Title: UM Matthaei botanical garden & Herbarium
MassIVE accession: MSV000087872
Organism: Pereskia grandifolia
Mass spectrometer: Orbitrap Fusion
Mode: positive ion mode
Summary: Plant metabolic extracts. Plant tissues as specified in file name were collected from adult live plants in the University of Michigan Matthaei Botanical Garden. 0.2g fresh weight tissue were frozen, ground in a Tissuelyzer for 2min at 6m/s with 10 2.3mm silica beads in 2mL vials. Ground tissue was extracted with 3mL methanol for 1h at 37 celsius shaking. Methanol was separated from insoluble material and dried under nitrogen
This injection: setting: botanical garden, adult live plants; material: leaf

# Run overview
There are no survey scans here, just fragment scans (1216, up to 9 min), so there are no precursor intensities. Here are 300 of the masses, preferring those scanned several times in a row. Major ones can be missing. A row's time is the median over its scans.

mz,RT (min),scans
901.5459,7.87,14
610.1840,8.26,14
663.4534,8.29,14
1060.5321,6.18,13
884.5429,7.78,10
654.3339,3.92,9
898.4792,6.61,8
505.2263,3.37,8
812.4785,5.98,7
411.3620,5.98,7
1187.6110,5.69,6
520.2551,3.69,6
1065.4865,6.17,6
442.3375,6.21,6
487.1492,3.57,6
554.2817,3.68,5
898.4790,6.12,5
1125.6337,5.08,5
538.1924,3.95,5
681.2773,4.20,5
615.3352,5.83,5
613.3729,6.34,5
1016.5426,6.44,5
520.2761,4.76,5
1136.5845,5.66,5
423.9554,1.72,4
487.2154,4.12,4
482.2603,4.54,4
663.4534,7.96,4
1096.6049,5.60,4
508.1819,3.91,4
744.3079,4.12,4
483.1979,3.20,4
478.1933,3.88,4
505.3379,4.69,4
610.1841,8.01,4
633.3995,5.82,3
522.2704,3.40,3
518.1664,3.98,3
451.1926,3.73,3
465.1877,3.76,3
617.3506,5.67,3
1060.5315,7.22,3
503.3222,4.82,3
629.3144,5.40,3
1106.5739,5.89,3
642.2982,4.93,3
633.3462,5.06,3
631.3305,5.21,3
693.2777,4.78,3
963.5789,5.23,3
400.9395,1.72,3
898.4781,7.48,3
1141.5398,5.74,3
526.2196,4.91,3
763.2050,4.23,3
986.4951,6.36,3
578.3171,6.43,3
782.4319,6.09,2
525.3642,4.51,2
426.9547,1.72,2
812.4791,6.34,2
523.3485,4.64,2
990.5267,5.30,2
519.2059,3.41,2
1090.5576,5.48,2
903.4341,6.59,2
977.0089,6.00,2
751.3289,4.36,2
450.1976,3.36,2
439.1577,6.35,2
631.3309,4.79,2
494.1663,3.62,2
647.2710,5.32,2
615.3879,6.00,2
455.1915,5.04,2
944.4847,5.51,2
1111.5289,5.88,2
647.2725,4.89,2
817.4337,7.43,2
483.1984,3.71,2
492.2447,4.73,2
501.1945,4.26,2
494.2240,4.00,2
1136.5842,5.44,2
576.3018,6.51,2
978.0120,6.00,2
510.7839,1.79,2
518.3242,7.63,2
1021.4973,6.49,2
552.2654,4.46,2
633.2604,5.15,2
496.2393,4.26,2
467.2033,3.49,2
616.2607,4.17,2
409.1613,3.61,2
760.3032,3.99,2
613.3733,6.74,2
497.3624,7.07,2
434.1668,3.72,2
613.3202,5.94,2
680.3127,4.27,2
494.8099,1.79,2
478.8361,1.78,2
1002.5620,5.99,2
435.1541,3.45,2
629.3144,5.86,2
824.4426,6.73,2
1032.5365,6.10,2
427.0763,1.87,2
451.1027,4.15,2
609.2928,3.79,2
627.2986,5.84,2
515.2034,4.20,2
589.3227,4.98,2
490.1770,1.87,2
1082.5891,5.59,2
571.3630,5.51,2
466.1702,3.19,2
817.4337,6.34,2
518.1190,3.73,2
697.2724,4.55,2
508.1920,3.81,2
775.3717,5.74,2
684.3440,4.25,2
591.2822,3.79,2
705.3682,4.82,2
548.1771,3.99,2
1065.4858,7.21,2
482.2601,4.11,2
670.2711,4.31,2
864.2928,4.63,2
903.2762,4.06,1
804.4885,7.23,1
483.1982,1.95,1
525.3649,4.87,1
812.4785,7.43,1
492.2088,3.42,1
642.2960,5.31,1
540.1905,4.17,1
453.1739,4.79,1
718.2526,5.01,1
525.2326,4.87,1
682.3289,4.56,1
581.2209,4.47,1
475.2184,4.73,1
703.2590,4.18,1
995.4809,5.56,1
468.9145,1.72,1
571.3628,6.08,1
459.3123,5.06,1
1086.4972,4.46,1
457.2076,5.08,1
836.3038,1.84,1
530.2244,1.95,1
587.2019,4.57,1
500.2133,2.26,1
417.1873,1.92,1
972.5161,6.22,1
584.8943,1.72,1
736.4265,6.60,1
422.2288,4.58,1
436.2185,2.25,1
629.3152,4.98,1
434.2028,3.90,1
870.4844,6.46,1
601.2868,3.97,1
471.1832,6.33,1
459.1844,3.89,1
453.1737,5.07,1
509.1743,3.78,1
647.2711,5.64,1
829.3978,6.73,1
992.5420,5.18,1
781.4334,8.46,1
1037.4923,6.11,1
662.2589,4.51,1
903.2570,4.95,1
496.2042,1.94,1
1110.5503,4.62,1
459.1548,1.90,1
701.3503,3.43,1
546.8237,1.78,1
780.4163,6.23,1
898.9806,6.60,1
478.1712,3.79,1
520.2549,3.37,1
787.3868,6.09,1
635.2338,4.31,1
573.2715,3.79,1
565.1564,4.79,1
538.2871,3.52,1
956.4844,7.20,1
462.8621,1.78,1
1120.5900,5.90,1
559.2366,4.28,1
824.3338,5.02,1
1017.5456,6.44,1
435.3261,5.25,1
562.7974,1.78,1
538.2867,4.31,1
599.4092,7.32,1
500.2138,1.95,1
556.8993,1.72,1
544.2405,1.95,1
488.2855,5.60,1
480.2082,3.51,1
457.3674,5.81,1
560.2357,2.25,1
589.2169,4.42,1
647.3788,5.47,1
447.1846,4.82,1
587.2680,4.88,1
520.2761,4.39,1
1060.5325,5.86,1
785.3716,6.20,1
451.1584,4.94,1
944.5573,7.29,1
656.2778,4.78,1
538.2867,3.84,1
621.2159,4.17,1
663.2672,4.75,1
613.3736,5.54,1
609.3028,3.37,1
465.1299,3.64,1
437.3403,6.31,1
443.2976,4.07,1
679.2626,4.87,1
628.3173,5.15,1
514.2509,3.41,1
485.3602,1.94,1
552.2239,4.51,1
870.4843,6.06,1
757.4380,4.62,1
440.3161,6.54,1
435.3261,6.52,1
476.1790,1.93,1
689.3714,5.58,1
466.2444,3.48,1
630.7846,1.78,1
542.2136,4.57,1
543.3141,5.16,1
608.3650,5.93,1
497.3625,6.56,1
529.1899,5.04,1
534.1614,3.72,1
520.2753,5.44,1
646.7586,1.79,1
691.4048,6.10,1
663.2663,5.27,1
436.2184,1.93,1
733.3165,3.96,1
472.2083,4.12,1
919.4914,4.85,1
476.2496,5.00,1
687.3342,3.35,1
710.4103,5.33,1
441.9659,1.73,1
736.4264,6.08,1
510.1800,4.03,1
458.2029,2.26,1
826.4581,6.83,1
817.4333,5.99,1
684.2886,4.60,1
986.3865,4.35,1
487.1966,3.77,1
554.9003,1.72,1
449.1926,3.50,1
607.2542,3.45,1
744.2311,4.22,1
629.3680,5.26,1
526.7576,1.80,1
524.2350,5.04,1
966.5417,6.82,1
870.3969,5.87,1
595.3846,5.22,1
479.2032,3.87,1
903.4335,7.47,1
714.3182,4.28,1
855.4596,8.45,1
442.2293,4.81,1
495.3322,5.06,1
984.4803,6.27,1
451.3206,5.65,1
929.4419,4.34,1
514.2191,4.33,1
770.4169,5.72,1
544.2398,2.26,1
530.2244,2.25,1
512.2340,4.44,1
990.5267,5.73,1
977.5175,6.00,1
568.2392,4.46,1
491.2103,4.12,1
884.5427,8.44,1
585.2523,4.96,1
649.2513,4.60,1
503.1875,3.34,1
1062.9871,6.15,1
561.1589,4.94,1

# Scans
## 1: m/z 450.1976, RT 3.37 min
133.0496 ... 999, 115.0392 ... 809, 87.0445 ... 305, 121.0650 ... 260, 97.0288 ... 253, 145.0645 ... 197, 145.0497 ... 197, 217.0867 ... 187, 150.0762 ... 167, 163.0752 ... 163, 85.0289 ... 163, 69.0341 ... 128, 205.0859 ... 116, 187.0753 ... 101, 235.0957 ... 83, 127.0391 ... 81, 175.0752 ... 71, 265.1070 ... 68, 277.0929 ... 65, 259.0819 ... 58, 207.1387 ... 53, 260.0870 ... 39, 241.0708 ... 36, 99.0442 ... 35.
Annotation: Fragment formulas: 145.0645 C10H9O+, 133.0496 C5H9O4+, 121.0650 C8H9O+, 115.0392 C5H7O3+, 97.0288 C5H5O2+, 87.0445 C4H7O2+. [M+NH4]+ of C19H28O11: osmanthuside H, OCC1(O)COC(OCC2OC(OCCc3ccc(O)cc3)C(O)C(O)C2O)C1O, or an isomer much like it. Confidence 0.92. Likely class: Phenols.

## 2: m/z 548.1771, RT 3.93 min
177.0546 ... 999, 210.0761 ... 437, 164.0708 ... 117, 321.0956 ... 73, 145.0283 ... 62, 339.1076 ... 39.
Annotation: Assigned product ions: 210.0761 C10H12NO4+, 177.0546 C10H9O3+, 164.0708 C9H10NO2+. Tentatively COC(=O)C1Cc2cc(O)c(OC3OC(CO)C(O)C(O)C3O)cc2N1C(=O)C=Cc1ccc(O)c(OC)c1 or a related isomer (C26H29NO12, [M+H]+). Confidence 0.51. Likely class: Organooxygen compounds.

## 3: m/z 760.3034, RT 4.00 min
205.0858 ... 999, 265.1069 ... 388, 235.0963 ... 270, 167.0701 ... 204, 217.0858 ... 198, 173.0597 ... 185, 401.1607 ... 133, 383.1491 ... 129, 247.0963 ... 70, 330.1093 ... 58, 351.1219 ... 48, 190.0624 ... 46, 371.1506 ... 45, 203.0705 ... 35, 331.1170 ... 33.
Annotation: Assigned ions: 265.1069 C14H17O5+, 235.0963 C13H15O4+, 217.0858 C13H13O3+, 205.0858 C12H13O3+, 173.0597 C11H9O2+, 167.0701 C9H11O3+. Neutral formula C34H46O18 ([M+NH4]+); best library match Eleutheroside E, SMILES COc1cc(C2OCC3C(c4cc(OC)c(OC5OC(CO)C(O)C(O)C5O)c(OC)c4)OCC23)cc(OC)c1OC1OC(CO)C(O)C(O)C1O. A positional isomer or stereoisomer could give the same spectrum. Belongs to Lignan glycosides.

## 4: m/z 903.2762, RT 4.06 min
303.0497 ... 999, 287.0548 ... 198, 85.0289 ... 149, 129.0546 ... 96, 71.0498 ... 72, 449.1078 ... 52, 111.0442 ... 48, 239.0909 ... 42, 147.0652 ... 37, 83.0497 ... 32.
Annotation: [M+H]+ of C39H50O24: CC1OC(OCC2OC(Oc3c(-c4ccc(O)cc4)oc4cc(OC5OC(CO)C(O)C(O)C5OC5OC(C)C(O)C(O)C5O)cc(O)c4c3=O)C(O)C(O)C2O)C(O)C(O)C1O, or an isomer much like it. Confidence 0.95.

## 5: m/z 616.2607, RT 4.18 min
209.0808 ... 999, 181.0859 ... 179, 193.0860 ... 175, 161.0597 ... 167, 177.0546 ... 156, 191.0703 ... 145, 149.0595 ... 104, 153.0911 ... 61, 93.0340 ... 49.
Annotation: Assigned product ions: 209.0808 C11H13O4+, 193.0860 C11H13O3+, 191.0703 C11H11O3+, 181.0859 C10H13O3+, 177.0546 C10H9O3+, 161.0597 C10H9O2+. Tentatively COc1cc(C=CCO)cc(OC)c1OC(CO)C(O)c1cc(OC)c(OC2OC(CO)C(O)C(O)C2O)c(OC)c1 or a related isomer (C28H38O14, [M+NH4]+). Confidence 0.52.
Possible structures for C28H38O14 [M+NH4]+ (probability):
COc1cc(C=CCO)cc(OC)c1OC(CO)C(O)c1cc(OC)c(OC2OC(CO)C(O)C(O)C2O)c(OC)c1 11%
COc1cc(C(O)C(COC2OC(CO)C(O)C(O)C2O)Oc2c(OC)cc(C=CCO)cc2OC)cc(OC)c1O 9%
COc1cc(C(O)C(CO)Oc2c(OC)cc(C=CCOC3OC(CO)C(O)C(O)C3O)cc2OC)cc(OC)c1O 4%
COc1cc(C(O)C(COC2C(O)OC(CO)C(O)C2O)Oc2c(OC)cc(C=CCO)cc2OC)cc(OC)c1O 3%
none of these 73%

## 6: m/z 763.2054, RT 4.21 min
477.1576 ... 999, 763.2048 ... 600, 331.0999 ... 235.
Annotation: Assigned product ions: 477.1576 C18H30NaO13+, 331.0999 C12H20NaO9+. [M+Na]+ of C33H40O19: Clitorin, CC1OC(OCC2OC(Oc3c(-c4ccc(O)cc4)oc4cc(O)cc(O)c4c3=O)C(OC3OC(C)C(O)C(O)C3O)C(O)C2O)C(O)C(O)C1O, or an isomer much like it. Confidence 0.97. Likely class: Flavonoids.
Possible structures for C33H40O19 [M+Na]+ (probability):
Clitorin, CC1OC(OCC2OC(Oc3c(-c4ccc(O)cc4)oc4cc(O)cc(O)c4c3=O)C(OC3OC(C)C(O)C(O)C3O)C(O)C2O)C(O)C(O)C1O 22%
CC1OC(OCC2OC(Oc3c(-c4ccc(O)cc4)oc4cc(O)cc(O)c4c3=O)C(O)C(OC3OC(C)C(O)C(O)C3O)C2O)C(O)C(O)C1O 9%
none of these 69%

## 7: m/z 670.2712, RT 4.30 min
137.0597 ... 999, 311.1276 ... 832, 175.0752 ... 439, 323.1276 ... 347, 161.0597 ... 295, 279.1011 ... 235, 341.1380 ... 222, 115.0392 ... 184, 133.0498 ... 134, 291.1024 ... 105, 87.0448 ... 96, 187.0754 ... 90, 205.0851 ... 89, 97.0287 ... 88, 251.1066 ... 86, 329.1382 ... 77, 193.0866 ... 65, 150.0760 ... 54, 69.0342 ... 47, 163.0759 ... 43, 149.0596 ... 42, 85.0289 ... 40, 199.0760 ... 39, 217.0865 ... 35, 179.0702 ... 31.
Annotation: Tentatively COc1cc(C2Oc3c(OC)cc(C=CCOC4OC(CO)C(O)C(O)C4OC4OCC(O)(CO)C4O)cc3C2CO)ccc1O or a related isomer (C31H40O15, [M+NH4]+). Confidence 0.52. Likely class: 2-arylbenzofuran flavonoids.

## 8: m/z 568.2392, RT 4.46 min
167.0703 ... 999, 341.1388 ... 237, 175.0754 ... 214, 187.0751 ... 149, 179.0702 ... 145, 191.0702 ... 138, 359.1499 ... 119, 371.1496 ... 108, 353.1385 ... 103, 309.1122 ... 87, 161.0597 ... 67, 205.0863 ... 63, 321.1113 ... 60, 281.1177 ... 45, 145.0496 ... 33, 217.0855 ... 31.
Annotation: Tentatively Scorzonoside, COc1cc(C2Oc3c(OC)cc(C=CCO)cc3C2CO)cc(OC)c1OC1OC(CO)C(O)C(O)C1O or a related isomer (C27H34O12, [M+NH4]+). Confidence 0.52. Likely class: 2-arylbenzofuran flavonoids.
Possible structures for C27H34O12 [M+NH4]+ (probability):
Scorzonoside, COc1cc(C2Oc3c(OC)cc(C=CCO)cc3C2CO)cc(OC)c1OC1OC(CO)C(O)C(O)C1O 13%
COc1cc(C2Oc3c(OC)cc(C=CCO)cc3C2COC2OC(CO)C(O)C(O)C2O)cc(OC)c1O 4%
none of these 83%

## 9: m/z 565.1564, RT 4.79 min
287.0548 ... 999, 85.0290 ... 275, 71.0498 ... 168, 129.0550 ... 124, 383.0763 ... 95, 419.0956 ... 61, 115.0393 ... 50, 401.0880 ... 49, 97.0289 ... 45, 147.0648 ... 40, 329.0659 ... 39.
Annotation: Tentatively CC1OC(OC2C(Oc3c(-c4ccc(O)cc4)oc4cc(O)cc(O)c4c3=O)OCC(O)C2O)C(O)C(O)C1O or a related isomer (C26H28O14, [M+H]+). Confidence 0.53.
Possible structures for C26H28O14 [M+H]+ (probability):
CC1OC(OC2C(Oc3c(-c4ccc(O)cc4)oc4cc(O)cc(O)c4c3=O)OCC(O)C2O)C(O)C(O)C1O 7%
Artabotryside B, CC1OC(OC2C(Oc3c(-c4ccc(O)cc4)oc4cc(O)cc(O)c4c3=O)OC(CO)C2O)C(O)C(O)C1O 4%
none of these 89%

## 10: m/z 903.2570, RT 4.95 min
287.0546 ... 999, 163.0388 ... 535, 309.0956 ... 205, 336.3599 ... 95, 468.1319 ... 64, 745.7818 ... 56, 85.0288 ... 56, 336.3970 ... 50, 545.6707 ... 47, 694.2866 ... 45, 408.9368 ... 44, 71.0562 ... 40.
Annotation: Assigned product ions: 287.0546 C15H11O6+, 163.0388 C9H7O3+, 85.0288 C4H5O2+. Tentatively CC1OC(OCC2OC(Oc3c(-c4ccc(O)cc4)oc4cc(OC5OC(C)C(O)C(O)C5O)cc(O)c4c3=O)C(O)C(O)C2OC(=O)C=Cc2ccc(O)c(O)c2)C(O)C(O)C1O or a related isomer (C42H46O22, [M+H]+). Confidence 0.50. Likely class: Flavonoids.

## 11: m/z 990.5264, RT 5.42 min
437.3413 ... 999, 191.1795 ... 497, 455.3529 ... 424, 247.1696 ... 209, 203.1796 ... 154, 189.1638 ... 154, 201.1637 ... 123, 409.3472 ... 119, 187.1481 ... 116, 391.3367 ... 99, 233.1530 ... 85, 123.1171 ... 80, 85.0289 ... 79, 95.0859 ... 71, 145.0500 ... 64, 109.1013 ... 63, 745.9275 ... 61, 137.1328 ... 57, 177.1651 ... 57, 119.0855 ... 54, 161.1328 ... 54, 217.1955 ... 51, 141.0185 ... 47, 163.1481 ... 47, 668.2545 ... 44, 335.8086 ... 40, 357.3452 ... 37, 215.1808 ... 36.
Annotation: Fragment formulas: 437.3413 C30H45O2+, 191.1795 C14H23+. Tentatively CC1(C)CCC2(C(=O)OC3OC(CO)C(O)C(O)C3O)CCC3(C)C(=CCC4C5(C)CCC(OC6OC(C(=O)O)C(O)C(O)C6OC6OC(CO)C(O)C(O)C6O)C(C)(CO)C5CCC43C)C2C1 or a related isomer (C48H76O20, [M+NH4]+). Confidence 0.52. Likely class: Prenol lipids.
Possible structures for C48H76O20 [M+NH4]+ (probability):
CC1(C)CCC2(C(=O)OC3OC(CO)C(O)C(O)C3O)CCC3(C)C(=CCC4C5(C)CCC(OC6OC(C(=O)O)C(O)C(O)C6OC6OC(CO)C(O)C(O)C6O)C(C)(CO)C5CCC43C)C2C1 10%
CC1(C)CCC2(C(=O)OC3OC(CO)C(O)C(O)C3O)CCC3(C)C(=CCC4C5(C)CCC(OC6OC(C(=O)O)C(O)C(OC7OC(CO)C(O)C(O)C7O)C6O)C(C)(CO)C5CCC43C)C2C1 3%
none of these 87%

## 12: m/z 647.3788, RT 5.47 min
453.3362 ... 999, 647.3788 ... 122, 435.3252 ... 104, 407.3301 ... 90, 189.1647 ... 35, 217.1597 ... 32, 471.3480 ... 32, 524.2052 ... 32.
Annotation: Monoglucuronylglycyrrhetinic acid, C36H54O10, [M+H]+, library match (level 2). SMILES CC1(C(=O)O)CCC2(C)CCC3(C)C(=CC(=O)C4C5(C)CCC(OC6OC(C(=O)O)C(O)C(O)C6O)C(C)(C)C5CCC43C)C2C1 Regioisomers cannot be ruled out by MS2.

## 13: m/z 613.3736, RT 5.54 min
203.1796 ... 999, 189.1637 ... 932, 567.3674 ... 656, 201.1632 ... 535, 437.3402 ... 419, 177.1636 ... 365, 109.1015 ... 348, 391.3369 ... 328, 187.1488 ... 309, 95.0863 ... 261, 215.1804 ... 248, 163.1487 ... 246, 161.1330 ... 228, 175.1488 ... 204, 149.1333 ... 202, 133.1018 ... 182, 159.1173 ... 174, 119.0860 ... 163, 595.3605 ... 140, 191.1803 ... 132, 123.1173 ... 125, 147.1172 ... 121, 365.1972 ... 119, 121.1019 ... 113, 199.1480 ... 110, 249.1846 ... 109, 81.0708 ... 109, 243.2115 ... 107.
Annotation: Mass differences fit CH2O2 to 567.3674. Tentatively CC1(C)CCC2(C(=O)O)CCC3(C)C(=CCC4C5(C)CCC(OC6OC(C(=O)O)C(O)C(O)C6O)C(C)(CO)C5CCC43C)C2C1 or a related isomer (C36H56O10, [M+H-2H2O]+). Confidence 0.50.

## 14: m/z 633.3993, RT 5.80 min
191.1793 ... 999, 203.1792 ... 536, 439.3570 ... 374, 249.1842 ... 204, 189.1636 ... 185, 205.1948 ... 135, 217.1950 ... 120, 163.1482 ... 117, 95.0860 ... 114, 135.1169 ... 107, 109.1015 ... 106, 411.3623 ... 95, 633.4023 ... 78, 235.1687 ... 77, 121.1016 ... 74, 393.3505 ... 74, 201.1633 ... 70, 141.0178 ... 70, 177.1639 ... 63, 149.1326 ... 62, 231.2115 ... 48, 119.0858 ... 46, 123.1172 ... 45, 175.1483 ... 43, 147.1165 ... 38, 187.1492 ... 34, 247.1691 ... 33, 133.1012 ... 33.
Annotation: [M+H]+ of C36H56O9: Calenduloside E, CC1(C)CCC2(C(=O)O)CCC3(C)C(=CCC4C5(C)CCC(OC6OC(C(=O)O)C(O)C(O)C6O)C(C)(C)C5CCC43C)C2C1, or an isomer much like it. Confidence 0.93.
Possible structures for C36H56O9 [M+H]+ (probability):
Calenduloside E, CC1(C)CCC2(C(=O)O)CCC3(C)C(=CCC4C5(C)CCC(OC6OC(C(=O)O)C(O)C(O)C6O)C(C)(C)C5CCC43C)C2C1 29%
CC1CCC2(C(=O)O)CCC3(C)C(=CCC4C5(C)CCC(OC(=O)C(O)C(O)C(O)C(O)C=O)C(C)(C)C5CCC43C)C2C1C 17%
none of these 54%

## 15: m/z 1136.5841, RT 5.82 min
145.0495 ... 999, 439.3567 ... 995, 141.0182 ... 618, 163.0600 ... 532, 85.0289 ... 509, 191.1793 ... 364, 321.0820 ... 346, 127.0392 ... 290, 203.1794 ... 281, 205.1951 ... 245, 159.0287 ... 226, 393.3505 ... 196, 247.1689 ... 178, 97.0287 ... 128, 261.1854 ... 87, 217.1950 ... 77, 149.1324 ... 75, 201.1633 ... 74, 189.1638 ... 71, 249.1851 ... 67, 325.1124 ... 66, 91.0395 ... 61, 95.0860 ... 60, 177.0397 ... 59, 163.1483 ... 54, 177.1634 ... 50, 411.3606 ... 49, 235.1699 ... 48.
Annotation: [M+NH4]+ of C54H86O24; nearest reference CC1(C)CCC2(C(=O)OC3OC(CO)C(O)C(O)C3O)CCC3(C)C(=CCC4C5(C)CCC(OC6OC(C(=O)O)C(OC7OC(CO)C(O)C(O)C7O)C(OC7OC(CO)C(O)C(O)C7O)C6O)C(C)(C)C5CCC43C)C2C1, or a close isomer. Ambiguous: CC1(C)CCC2(C(=O)OC3OC(CO)C(O)C(O)C3O)CCC3(C)C(=CCC4C5(C)CCC(OC6OC(C(=O)O)C(OC7OC(CO)C(O)C(O)C7O)C(O)C6OC6OC(CO)C(O)C(O)C6O)C(C)(C)C5CCC43C)C2C1 fits too.

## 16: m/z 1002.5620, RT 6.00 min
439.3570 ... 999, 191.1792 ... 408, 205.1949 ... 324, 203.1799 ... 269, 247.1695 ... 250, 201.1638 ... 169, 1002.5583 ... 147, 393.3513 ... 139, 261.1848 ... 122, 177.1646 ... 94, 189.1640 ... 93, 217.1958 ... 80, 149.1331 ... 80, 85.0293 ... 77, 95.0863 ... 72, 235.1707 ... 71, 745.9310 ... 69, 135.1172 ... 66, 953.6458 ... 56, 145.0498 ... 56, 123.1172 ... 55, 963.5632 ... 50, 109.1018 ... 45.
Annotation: Tentatively CCOC(=O)C1OC(OC2CCC3(C)C(CCC4(C)C3CC=C3C5CC(C)(C)CCC5(C(=O)O)CCC34C)C2(C)C)C(OC2OC(CO)C(O)C(O)C2OC2OC(CO)C(O)C(O)C2O)C(O)C1O or a related isomer (C50H80O19, [M+NH4]+). Confidence 0.52.

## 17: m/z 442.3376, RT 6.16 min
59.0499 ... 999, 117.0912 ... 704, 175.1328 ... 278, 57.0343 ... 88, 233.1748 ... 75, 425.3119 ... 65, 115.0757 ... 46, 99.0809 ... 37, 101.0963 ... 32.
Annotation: Likely PPG (7), CC(O)COC(C)COC(C)COC(C)COC(C)COC(C)COC(C)CO (C21H44O8, [M+NH4]+). Confidence 0.86. Likely class: Organooxygen compounds.
Possible structures for C21H44O8 [M+NH4]+ (probability):
PPG (7), CC(O)COC(C)COC(C)COC(C)COC(C)COC(C)COC(C)CO 86%
CC(O)COCC(C)OCC(C)OCC(C)OCC(C)OCC(C)OCC(C)O 3%
none of these 11%

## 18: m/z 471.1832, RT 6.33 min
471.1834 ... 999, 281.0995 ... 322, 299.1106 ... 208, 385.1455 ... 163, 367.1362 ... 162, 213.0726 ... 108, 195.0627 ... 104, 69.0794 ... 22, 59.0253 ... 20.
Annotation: Likely CC(O)CC(=O)OC(C)CC(=O)OC(C)CC(=O)OC(C)CC(=O)OC(C)CC(=O)O (C20H32O11, [M+Na]+). Confidence 0.78. Likely class: Carboxylic acids and derivatives.
Possible structures for C20H32O11 [M+Na]+ (probability):
CC(O)CC(=O)OC(C)CC(=O)OC(C)CC(=O)OC(C)CC(=O)OC(C)CC(=O)O 78%
none of these 22%

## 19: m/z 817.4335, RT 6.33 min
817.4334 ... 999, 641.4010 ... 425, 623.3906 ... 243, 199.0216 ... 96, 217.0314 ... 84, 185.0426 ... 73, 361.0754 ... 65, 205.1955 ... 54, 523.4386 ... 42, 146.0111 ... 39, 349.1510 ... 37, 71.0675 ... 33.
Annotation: Mass differences fit C6H8O6 to 641.4010. [M+Na]+ of C42H66O14; probably Wedelin, CC1(C)CCC2(C(=O)OC3OC(CO)C(O)C(O)C3O)CCC3(C)C(=CCC4C5(C)CCC(OC6OC(C(=O)O)C(O)C(O)C6O)C(C)(C)C5CCC43C)C2C1 or a near isomer. Confidence 0.74. Likely class: Prenol lipids.
Possible structures for C42H66O14 [M+Na]+ (probability):
Wedelin, CC1(C)CCC2(C(=O)OC3OC(CO)C(O)C(O)C3O)CCC3(C)C(=CCC4C5(C)CCC(OC6OC(C(=O)O)C(O)C(O)C6O)C(C)(C)C5CCC43C)C2C1 7%
CC1CCC2(C(=O)OC3OC(CO)C(O)C(O)C3O)CCC3(C)C(=CCC4C5(C)CCC(OC6OC(C(=O)O)C(O)C(O)C6O)C(C)(C)C5CCC43C)C2C1C 4%
none of these 89%

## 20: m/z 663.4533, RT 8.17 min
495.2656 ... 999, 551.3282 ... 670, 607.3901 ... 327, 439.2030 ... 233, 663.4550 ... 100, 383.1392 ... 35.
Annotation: [M+H]+ of Tris(2,4-di-tert-butylphenyl)phosphate (C42H63O4P); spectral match. CC(C)(C)c1ccc(OP(=O)(Oc2ccc(C(C)(C)C)cc2C(C)(C)C)Oc2ccc(C(C)(C)C)cc2C(C)(C)C)c(C(C)(C)C)c1

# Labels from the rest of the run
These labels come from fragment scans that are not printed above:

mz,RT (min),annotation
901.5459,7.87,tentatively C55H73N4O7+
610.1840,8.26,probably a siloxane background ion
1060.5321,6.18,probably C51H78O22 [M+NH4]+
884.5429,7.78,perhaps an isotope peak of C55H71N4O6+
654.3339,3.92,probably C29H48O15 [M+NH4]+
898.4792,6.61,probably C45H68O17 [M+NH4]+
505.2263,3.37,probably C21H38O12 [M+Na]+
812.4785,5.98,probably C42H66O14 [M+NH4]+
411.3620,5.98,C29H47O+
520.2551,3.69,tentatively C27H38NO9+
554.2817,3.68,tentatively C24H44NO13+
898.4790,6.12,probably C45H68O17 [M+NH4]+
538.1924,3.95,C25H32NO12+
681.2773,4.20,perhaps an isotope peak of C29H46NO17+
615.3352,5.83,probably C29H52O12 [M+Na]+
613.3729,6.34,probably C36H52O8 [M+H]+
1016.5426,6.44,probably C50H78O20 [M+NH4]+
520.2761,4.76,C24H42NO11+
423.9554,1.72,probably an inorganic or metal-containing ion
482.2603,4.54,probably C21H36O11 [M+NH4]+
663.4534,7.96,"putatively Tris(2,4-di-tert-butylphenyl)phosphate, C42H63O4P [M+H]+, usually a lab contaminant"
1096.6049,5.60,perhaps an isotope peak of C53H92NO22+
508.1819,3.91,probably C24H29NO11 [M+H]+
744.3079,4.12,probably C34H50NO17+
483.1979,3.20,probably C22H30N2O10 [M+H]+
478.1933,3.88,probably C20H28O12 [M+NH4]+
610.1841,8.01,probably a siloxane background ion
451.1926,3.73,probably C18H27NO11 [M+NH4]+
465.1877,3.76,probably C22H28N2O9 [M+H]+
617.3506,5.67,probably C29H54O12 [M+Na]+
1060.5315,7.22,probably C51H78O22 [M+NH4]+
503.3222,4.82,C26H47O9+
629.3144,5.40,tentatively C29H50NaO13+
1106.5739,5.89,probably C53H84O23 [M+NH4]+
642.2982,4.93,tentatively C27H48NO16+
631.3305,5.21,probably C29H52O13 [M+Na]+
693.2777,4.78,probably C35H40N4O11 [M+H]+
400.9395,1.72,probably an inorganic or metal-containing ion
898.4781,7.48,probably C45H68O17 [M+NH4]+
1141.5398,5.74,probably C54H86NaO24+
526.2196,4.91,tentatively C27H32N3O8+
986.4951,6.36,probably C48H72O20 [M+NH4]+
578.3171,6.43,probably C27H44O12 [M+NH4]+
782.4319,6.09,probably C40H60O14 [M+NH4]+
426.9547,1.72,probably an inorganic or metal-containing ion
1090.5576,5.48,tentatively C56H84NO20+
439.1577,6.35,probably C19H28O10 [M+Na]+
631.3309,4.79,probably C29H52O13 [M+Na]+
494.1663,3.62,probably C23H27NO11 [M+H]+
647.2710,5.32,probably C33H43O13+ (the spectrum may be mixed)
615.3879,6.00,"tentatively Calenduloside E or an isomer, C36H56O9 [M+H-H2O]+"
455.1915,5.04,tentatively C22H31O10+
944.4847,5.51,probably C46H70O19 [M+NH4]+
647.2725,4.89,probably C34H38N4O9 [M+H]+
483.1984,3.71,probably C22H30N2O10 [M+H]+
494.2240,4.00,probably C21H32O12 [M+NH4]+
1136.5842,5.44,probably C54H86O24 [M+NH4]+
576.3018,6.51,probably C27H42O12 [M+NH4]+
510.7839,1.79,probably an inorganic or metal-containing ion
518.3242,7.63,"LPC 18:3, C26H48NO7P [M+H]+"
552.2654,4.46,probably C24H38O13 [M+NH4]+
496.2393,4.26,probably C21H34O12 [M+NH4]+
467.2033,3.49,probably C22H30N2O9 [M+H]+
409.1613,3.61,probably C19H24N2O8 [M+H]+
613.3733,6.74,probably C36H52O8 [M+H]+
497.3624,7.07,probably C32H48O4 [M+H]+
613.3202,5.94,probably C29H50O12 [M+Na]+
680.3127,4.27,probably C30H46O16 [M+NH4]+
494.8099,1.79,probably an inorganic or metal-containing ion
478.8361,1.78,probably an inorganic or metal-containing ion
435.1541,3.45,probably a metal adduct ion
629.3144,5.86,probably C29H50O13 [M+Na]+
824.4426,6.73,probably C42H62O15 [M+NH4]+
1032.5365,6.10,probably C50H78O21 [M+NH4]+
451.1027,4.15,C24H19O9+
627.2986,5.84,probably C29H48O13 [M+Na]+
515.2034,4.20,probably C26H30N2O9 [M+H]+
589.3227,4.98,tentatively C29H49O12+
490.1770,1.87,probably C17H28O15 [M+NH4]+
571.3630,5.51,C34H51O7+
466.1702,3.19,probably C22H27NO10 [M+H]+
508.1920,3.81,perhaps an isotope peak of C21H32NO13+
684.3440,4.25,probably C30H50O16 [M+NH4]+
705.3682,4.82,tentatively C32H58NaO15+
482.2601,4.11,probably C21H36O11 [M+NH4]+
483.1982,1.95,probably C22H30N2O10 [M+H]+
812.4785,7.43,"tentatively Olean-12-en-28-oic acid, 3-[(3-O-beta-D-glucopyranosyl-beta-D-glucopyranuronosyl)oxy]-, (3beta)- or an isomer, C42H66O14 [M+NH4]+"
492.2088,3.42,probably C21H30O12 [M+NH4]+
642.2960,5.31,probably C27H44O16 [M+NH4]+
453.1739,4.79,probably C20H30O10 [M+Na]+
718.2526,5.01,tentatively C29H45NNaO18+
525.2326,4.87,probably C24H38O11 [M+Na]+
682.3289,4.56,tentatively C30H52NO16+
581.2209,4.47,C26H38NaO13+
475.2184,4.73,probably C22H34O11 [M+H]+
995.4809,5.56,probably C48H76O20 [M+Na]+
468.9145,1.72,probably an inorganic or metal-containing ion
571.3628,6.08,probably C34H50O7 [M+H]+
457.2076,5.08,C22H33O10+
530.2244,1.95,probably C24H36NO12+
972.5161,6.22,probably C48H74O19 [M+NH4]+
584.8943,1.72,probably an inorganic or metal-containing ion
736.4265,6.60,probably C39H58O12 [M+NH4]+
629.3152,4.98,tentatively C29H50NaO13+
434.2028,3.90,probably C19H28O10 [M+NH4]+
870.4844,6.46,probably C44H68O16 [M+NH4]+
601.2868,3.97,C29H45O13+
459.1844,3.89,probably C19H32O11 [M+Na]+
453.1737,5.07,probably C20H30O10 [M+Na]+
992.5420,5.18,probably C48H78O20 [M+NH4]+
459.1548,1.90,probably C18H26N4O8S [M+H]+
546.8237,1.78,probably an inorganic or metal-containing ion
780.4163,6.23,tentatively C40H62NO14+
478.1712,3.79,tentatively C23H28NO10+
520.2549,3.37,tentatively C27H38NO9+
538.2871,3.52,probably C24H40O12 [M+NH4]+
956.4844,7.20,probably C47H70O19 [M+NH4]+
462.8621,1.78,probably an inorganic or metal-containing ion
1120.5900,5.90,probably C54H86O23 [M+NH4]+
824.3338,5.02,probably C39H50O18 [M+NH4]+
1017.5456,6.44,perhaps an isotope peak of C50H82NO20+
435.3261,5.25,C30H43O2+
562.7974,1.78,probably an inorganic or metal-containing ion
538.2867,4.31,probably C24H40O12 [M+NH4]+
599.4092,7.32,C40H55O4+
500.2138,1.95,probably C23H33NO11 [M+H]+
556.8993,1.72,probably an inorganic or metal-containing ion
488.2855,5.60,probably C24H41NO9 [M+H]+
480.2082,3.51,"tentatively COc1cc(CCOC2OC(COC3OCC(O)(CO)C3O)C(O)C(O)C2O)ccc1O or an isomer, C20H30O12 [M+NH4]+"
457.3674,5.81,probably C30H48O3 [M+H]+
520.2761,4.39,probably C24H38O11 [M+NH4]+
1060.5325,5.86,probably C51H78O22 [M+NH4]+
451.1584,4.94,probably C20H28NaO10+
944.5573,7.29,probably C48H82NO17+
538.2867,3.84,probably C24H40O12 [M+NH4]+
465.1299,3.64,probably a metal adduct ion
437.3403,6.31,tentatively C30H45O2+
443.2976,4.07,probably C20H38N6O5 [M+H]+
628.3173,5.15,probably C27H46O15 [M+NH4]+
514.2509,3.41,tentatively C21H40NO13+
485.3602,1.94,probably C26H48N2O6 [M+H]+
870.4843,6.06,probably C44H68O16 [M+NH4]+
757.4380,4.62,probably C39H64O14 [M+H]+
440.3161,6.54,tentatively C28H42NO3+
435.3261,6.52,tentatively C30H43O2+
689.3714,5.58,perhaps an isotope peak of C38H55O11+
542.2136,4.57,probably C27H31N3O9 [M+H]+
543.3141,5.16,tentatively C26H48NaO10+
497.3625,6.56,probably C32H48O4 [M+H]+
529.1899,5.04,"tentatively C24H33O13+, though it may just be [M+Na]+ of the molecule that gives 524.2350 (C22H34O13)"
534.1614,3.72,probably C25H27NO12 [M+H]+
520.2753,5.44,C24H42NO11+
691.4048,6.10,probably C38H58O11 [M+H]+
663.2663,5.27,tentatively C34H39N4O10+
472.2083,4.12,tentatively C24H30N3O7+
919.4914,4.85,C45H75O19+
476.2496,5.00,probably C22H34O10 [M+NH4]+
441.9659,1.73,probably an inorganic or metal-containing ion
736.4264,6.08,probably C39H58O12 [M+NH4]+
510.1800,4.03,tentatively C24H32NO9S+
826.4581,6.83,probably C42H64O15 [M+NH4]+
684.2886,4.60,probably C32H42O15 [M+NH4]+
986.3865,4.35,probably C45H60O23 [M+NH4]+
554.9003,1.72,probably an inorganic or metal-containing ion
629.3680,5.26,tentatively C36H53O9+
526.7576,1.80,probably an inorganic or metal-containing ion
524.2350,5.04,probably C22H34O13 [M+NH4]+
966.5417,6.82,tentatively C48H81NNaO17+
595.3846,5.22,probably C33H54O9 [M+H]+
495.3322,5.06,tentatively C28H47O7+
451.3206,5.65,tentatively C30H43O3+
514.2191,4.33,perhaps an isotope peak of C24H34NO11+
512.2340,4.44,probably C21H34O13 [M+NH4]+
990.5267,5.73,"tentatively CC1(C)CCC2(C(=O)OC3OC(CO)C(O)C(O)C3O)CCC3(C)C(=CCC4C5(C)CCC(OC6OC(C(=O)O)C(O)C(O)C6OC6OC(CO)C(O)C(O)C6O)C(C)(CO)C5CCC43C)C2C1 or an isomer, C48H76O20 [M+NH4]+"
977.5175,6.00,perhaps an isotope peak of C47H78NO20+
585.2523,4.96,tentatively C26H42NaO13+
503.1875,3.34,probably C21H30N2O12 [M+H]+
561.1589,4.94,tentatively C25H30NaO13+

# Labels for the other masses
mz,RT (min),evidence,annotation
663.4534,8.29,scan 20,"putatively Tris(2,4-di-tert-butylphenyl)phosphate, C42H63O4P [M+H]+, usually a lab contaminant"
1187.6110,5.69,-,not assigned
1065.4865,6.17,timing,probably [M+Na]+ of the molecule that gives 1060.5321 (C51H78O22)
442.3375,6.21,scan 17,"likely PPG (7), C21H44O8 [M+NH4]+, usually a lab contaminant"
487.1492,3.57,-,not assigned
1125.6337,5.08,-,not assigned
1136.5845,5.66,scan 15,"tentatively CC1(C)CCC2(C(=O)OC3OC(CO)C(O)C(O)C3O)CCC3(C)C(=CCC4C5(C)CCC(OC6OC(C(=O)O)C(OC7OC(CO)C(O)C(O)C7O)C(OC7OC(CO)C(O)C(O)C7O)C6O)C(C)(C)C5CCC43C)C2C1 or an isomer, C54H86O24 [M+NH4]+"
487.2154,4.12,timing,probably [M+Na]+ of the molecule that gives 482.2601 (C21H36O11)
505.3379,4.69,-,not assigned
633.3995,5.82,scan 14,"Calenduloside E or an isomer, C36H56O9 [M+H]+"
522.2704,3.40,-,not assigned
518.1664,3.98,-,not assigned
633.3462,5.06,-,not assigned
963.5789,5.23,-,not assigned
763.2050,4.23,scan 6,"Clitorin or an isomer, C33H40O19 [M+Na]+"
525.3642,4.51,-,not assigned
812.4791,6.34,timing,probably [M+NH4]+ of the molecule that gives 817.4337 (likely Wedelin or an isomer)
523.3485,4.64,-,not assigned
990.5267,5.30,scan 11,"tentatively CC1(C)CCC2(C(=O)OC3OC(CO)C(O)C(O)C3O)CCC3(C)C(=CCC4C5(C)CCC(OC6OC(C(=O)O)C(O)C(O)C6OC6OC(CO)C(O)C(O)C6O)C(C)(CO)C5CCC43C)C2C1 or an isomer, C48H76O20 [M+NH4]+"
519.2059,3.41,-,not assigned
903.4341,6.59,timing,probably [M+Na]+ of the molecule that gives 898.4792 (C45H68O17)
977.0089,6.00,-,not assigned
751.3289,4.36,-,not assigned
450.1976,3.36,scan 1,"osmanthuside H or an isomer, C19H28O11 [M+NH4]+"
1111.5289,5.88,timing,probably [M+Na]+ of the molecule that gives 1106.5739 (C53H84O23)
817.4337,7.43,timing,probably [M+Na]+ of the molecule that gives 812.4785 (C42H66O14)
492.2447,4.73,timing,probably [M+NH4]+ of the molecule that gives 475.2184 (C22H34O11)
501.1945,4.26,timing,probably [M+Na]+ of the molecule that gives 496.2393 (C21H34O12)
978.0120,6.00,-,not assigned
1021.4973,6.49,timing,probably [M+Na]+ of the molecule that gives 1016.5426 (C50H78O20)
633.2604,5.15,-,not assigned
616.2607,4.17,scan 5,"tentatively COc1cc(C=CCO)cc(OC)c1OC(CO)C(O)c1cc(OC)c(OC2OC(CO)C(O)C(O)C2O)c(OC)c1 or an isomer, C28H38O14 [M+NH4]+"
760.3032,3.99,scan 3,"putatively Eleutheroside E or an isomer, C34H46O18 [M+NH4]+"
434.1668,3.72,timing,probably [M+H]+ of the molecule that gives 451.1926 (C18H27NO11)
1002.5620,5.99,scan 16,"tentatively CCOC(=O)C1OC(OC2CCC3(C)C(CCC4(C)C3CC=C3C5CC(C)(C)CCC5(C(=O)O)CCC34C)C2(C)C)C(OC2OC(CO)C(O)C(O)C2OC2OC(CO)C(O)C(O)C2O)C(O)C1O or an isomer, C50H80O19 [M+NH4]+"
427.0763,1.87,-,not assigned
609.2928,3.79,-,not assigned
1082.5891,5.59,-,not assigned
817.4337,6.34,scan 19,"likely Wedelin or an isomer, C42H66O14 [M+Na]+"
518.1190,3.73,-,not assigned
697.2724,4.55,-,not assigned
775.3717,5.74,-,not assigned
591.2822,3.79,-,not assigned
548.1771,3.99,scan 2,"tentatively COC(=O)C1Cc2cc(O)c(OC3OC(CO)C(O)C(O)C3O)cc2N1C(=O)C=Cc1ccc(O)c(OC)c1 or an isomer, C26H29NO12 [M+H]+"
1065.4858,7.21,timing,probably [M+Na]+ of the molecule that gives 1060.5315 (C51H78O22)
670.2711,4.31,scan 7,"tentatively COc1cc(C2Oc3c(OC)cc(C=CCOC4OC(CO)C(O)C(O)C4OC4OCC(O)(CO)C4O)cc3C2CO)ccc1O or an isomer, C31H40O15 [M+NH4]+"
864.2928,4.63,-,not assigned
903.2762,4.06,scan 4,"CC1OC(OCC2OC(Oc3c(-c4ccc(O)cc4)oc4cc(OC5OC(CO)C(O)C(O)C5OC5OC(C)C(O)C(O)C5O)cc(O)c4c3=O)C(O)C(O)C2O)C(O)C(O)C1O or an isomer, C39H50O24 [M+H]+"
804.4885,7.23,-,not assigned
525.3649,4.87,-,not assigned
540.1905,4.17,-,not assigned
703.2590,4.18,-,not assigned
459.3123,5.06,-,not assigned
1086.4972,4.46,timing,probably [2M+NH4]+ of the molecule that gives 552.2654 (C24H38O13)
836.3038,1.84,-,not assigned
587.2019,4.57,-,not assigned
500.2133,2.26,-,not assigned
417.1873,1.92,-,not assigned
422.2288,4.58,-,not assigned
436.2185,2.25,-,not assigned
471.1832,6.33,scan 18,"likely CC(O)CC(=O)OC(C)CC(=O)OC(C)CC(=O)OC(C)CC(=O)OC(C)CC(=O)O, C20H32O11 [M+Na]+"
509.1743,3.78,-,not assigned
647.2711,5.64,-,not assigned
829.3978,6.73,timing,probably [M+Na]+ of the molecule that gives 824.4426 (C42H62O15)
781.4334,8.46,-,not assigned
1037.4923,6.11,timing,probably [M+Na]+ of the molecule that gives 1032.5365 (C50H78O21)
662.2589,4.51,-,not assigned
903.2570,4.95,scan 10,"tentatively CC1OC(OCC2OC(Oc3c(-c4ccc(O)cc4)oc4cc(OC5OC(C)C(O)C(O)C5O)cc(O)c4c3=O)C(O)C(O)C2OC(=O)C=Cc2ccc(O)c(O)c2)C(O)C(O)C1O or an isomer, C42H46O22 [M+H]+"
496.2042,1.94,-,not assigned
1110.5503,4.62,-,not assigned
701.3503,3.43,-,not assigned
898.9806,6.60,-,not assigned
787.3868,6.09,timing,probably [M+Na]+ of the molecule that gives 782.4319 (C40H60O14)
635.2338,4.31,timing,probably [M+H-H2O]+ of the molecule that gives 670.2711 (C31H40O15)
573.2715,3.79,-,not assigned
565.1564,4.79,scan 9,"tentatively CC1OC(OC2C(Oc3c(-c4ccc(O)cc4)oc4cc(O)cc(O)c4c3=O)OCC(O)C2O)C(O)C(O)C1O or an isomer, C26H28O14 [M+H]+"
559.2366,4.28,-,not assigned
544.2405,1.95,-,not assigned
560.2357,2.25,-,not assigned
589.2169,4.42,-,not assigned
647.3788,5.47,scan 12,"putatively Monoglucuronylglycyrrhetinic acid or an isomer, C36H54O10 [M+H]+"
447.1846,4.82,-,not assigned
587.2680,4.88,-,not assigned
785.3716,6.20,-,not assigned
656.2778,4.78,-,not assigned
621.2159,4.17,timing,probably [M+Na]+ of the molecule that gives 616.2607 (C28H38O14)
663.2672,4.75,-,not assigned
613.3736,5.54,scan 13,"tentatively CC1(C)CCC2(C(=O)O)CCC3(C)C(=CCC4C5(C)CCC(OC6OC(C(=O)O)C(O)C(O)C6O)C(C)(CO)C5CCC43C)C2C1 or an isomer, C36H56O10 [M+H-2H2O]+"
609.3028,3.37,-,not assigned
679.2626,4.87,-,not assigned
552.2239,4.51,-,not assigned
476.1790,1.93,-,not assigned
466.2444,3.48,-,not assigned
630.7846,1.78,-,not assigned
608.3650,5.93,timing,probably [M+NH4]+ of the molecule that gives 613.3202 (C29H50O12)
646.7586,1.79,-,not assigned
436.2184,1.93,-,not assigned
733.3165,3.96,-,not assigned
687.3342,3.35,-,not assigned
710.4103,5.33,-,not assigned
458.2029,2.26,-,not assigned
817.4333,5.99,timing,probably [M+Na]+ of the molecule that gives 812.4785 (C42H66O14)
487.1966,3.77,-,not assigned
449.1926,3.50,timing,probably [M+H-H2O]+ of the molecule that gives 467.2033 (C22H30N2O9)
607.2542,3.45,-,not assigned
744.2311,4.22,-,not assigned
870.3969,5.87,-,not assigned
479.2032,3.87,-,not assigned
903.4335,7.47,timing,probably [M+Na]+ of the molecule that gives 898.4781 (C45H68O17)
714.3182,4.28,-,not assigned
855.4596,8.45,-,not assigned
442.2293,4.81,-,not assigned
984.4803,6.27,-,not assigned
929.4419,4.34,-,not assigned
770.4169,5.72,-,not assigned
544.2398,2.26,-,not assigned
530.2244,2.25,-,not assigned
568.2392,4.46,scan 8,"tentatively Scorzonoside or an isomer, C27H34O12 [M+NH4]+"
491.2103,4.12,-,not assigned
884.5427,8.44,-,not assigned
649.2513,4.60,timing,probably [M+H-H2O]+ of the molecule that gives 684.2886 (C32H42O15)
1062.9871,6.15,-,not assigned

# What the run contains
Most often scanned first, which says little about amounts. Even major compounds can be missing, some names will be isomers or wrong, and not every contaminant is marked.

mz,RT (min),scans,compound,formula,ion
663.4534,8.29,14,"putatively Tris(2,4-di-tert-butylphenyl)phosphate, usually a lab contaminant",C42H63O4P,[M+H]+
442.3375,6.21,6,"likely PPG (7), usually a lab contaminant",C21H44O8,[M+NH4]+
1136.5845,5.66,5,tentatively CC1(C)CCC2(C(=O)OC3OC(CO)C(O)C(O)C3O)CCC3(C)C(=CCC4C5(C)CCC(OC6OC(C(=O)O)C(OC7OC(CO)C(O)C(O)C7O)C(OC7OC(CO)C(O)C(O)C7O)C6O)C(C)(C)C5CCC43C)C2C1 or an isomer,C54H86O24,[M+NH4]+
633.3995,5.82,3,Calenduloside E or an isomer,C36H56O9,[M+H]+
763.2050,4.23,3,Clitorin or an isomer,C33H40O19,[M+Na]+
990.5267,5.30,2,tentatively CC1(C)CCC2(C(=O)OC3OC(CO)C(O)C(O)C3O)CCC3(C)C(=CCC4C5(C)CCC(OC6OC(C(=O)O)C(O)C(O)C6OC6OC(CO)C(O)C(O)C6O)C(C)(CO)C5CCC43C)C2C1 or an isomer,C48H76O20,[M+NH4]+
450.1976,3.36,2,osmanthuside H or an isomer,C19H28O11,[M+NH4]+
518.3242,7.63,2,LPC 18:3,C26H48NO7P,[M+H]+
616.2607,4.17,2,tentatively COc1cc(C=CCO)cc(OC)c1OC(CO)C(O)c1cc(OC)c(OC2OC(CO)C(O)C(O)C2O)c(OC)c1 or an isomer,C28H38O14,[M+NH4]+
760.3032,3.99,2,putatively Eleutheroside E or an isomer,C34H46O18,[M+NH4]+
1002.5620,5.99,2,tentatively CCOC(=O)C1OC(OC2CCC3(C)C(CCC4(C)C3CC=C3C5CC(C)(C)CCC5(C(=O)O)CCC34C)C2(C)C)C(OC2OC(CO)C(O)C(O)C2OC2OC(CO)C(O)C(O)C2O)C(O)C1O or an isomer,C50H80O19,[M+NH4]+
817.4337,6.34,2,likely Wedelin or an isomer,C42H66O14,[M+Na]+
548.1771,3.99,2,tentatively COC(=O)C1Cc2cc(O)c(OC3OC(CO)C(O)C(O)C3O)cc2N1C(=O)C=Cc1ccc(O)c(OC)c1 or an isomer,C26H29NO12,[M+H]+
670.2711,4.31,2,tentatively COc1cc(C2Oc3c(OC)cc(C=CCOC4OC(CO)C(O)C(O)C4OC4OCC(O)(CO)C4O)cc3C2CO)ccc1O or an isomer,C31H40O15,[M+NH4]+
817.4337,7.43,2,"tentatively Olean-12-en-28-oic acid, 3-[(3-O-beta-D-glucopyranosyl-beta-D-glucopyranuronosyl)oxy]-, (3beta)- or an isomer",C42H66O14,probably [M+Na]+
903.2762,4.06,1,CC1OC(OCC2OC(Oc3c(-c4ccc(O)cc4)oc4cc(OC5OC(CO)C(O)C(O)C5OC5OC(C)C(O)C(O)C5O)cc(O)c4c3=O)C(O)C(O)C2O)C(O)C(O)C1O or an isomer,C39H50O24,[M+H]+
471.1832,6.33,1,likely CC(O)CC(=O)OC(C)CC(=O)OC(C)CC(=O)OC(C)CC(=O)OC(C)CC(=O)O,C20H32O11,[M+Na]+
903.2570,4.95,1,tentatively CC1OC(OCC2OC(Oc3c(-c4ccc(O)cc4)oc4cc(OC5OC(C)C(O)C(O)C5O)cc(O)c4c3=O)C(O)C(O)C2OC(=O)C=Cc2ccc(O)c(O)c2)C(O)C(O)C1O or an isomer,C42H46O22,[M+H]+
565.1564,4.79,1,tentatively CC1OC(OC2C(Oc3c(-c4ccc(O)cc4)oc4cc(O)cc(O)c4c3=O)OCC(O)C2O)C(O)C(O)C1O or an isomer,C26H28O14,[M+H]+
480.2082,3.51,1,tentatively COc1cc(CCOC2OC(COC3OCC(O)(CO)C3O)C(O)C(O)C2O)ccc1O or an isomer,C20H30O12,[M+NH4]+
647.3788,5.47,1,putatively Monoglucuronylglycyrrhetinic acid or an isomer,C36H54O10,[M+H]+
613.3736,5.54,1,tentatively CC1(C)CCC2(C(=O)O)CCC3(C)C(=CCC4C5(C)CCC(OC6OC(C(=O)O)C(O)C(O)C6O)C(C)(CO)C5CCC43C)C2C1 or an isomer,C36H56O10,[M+H-2H2O]+
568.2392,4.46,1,tentatively Scorzonoside or an isomer,C27H34O12,[M+NH4]+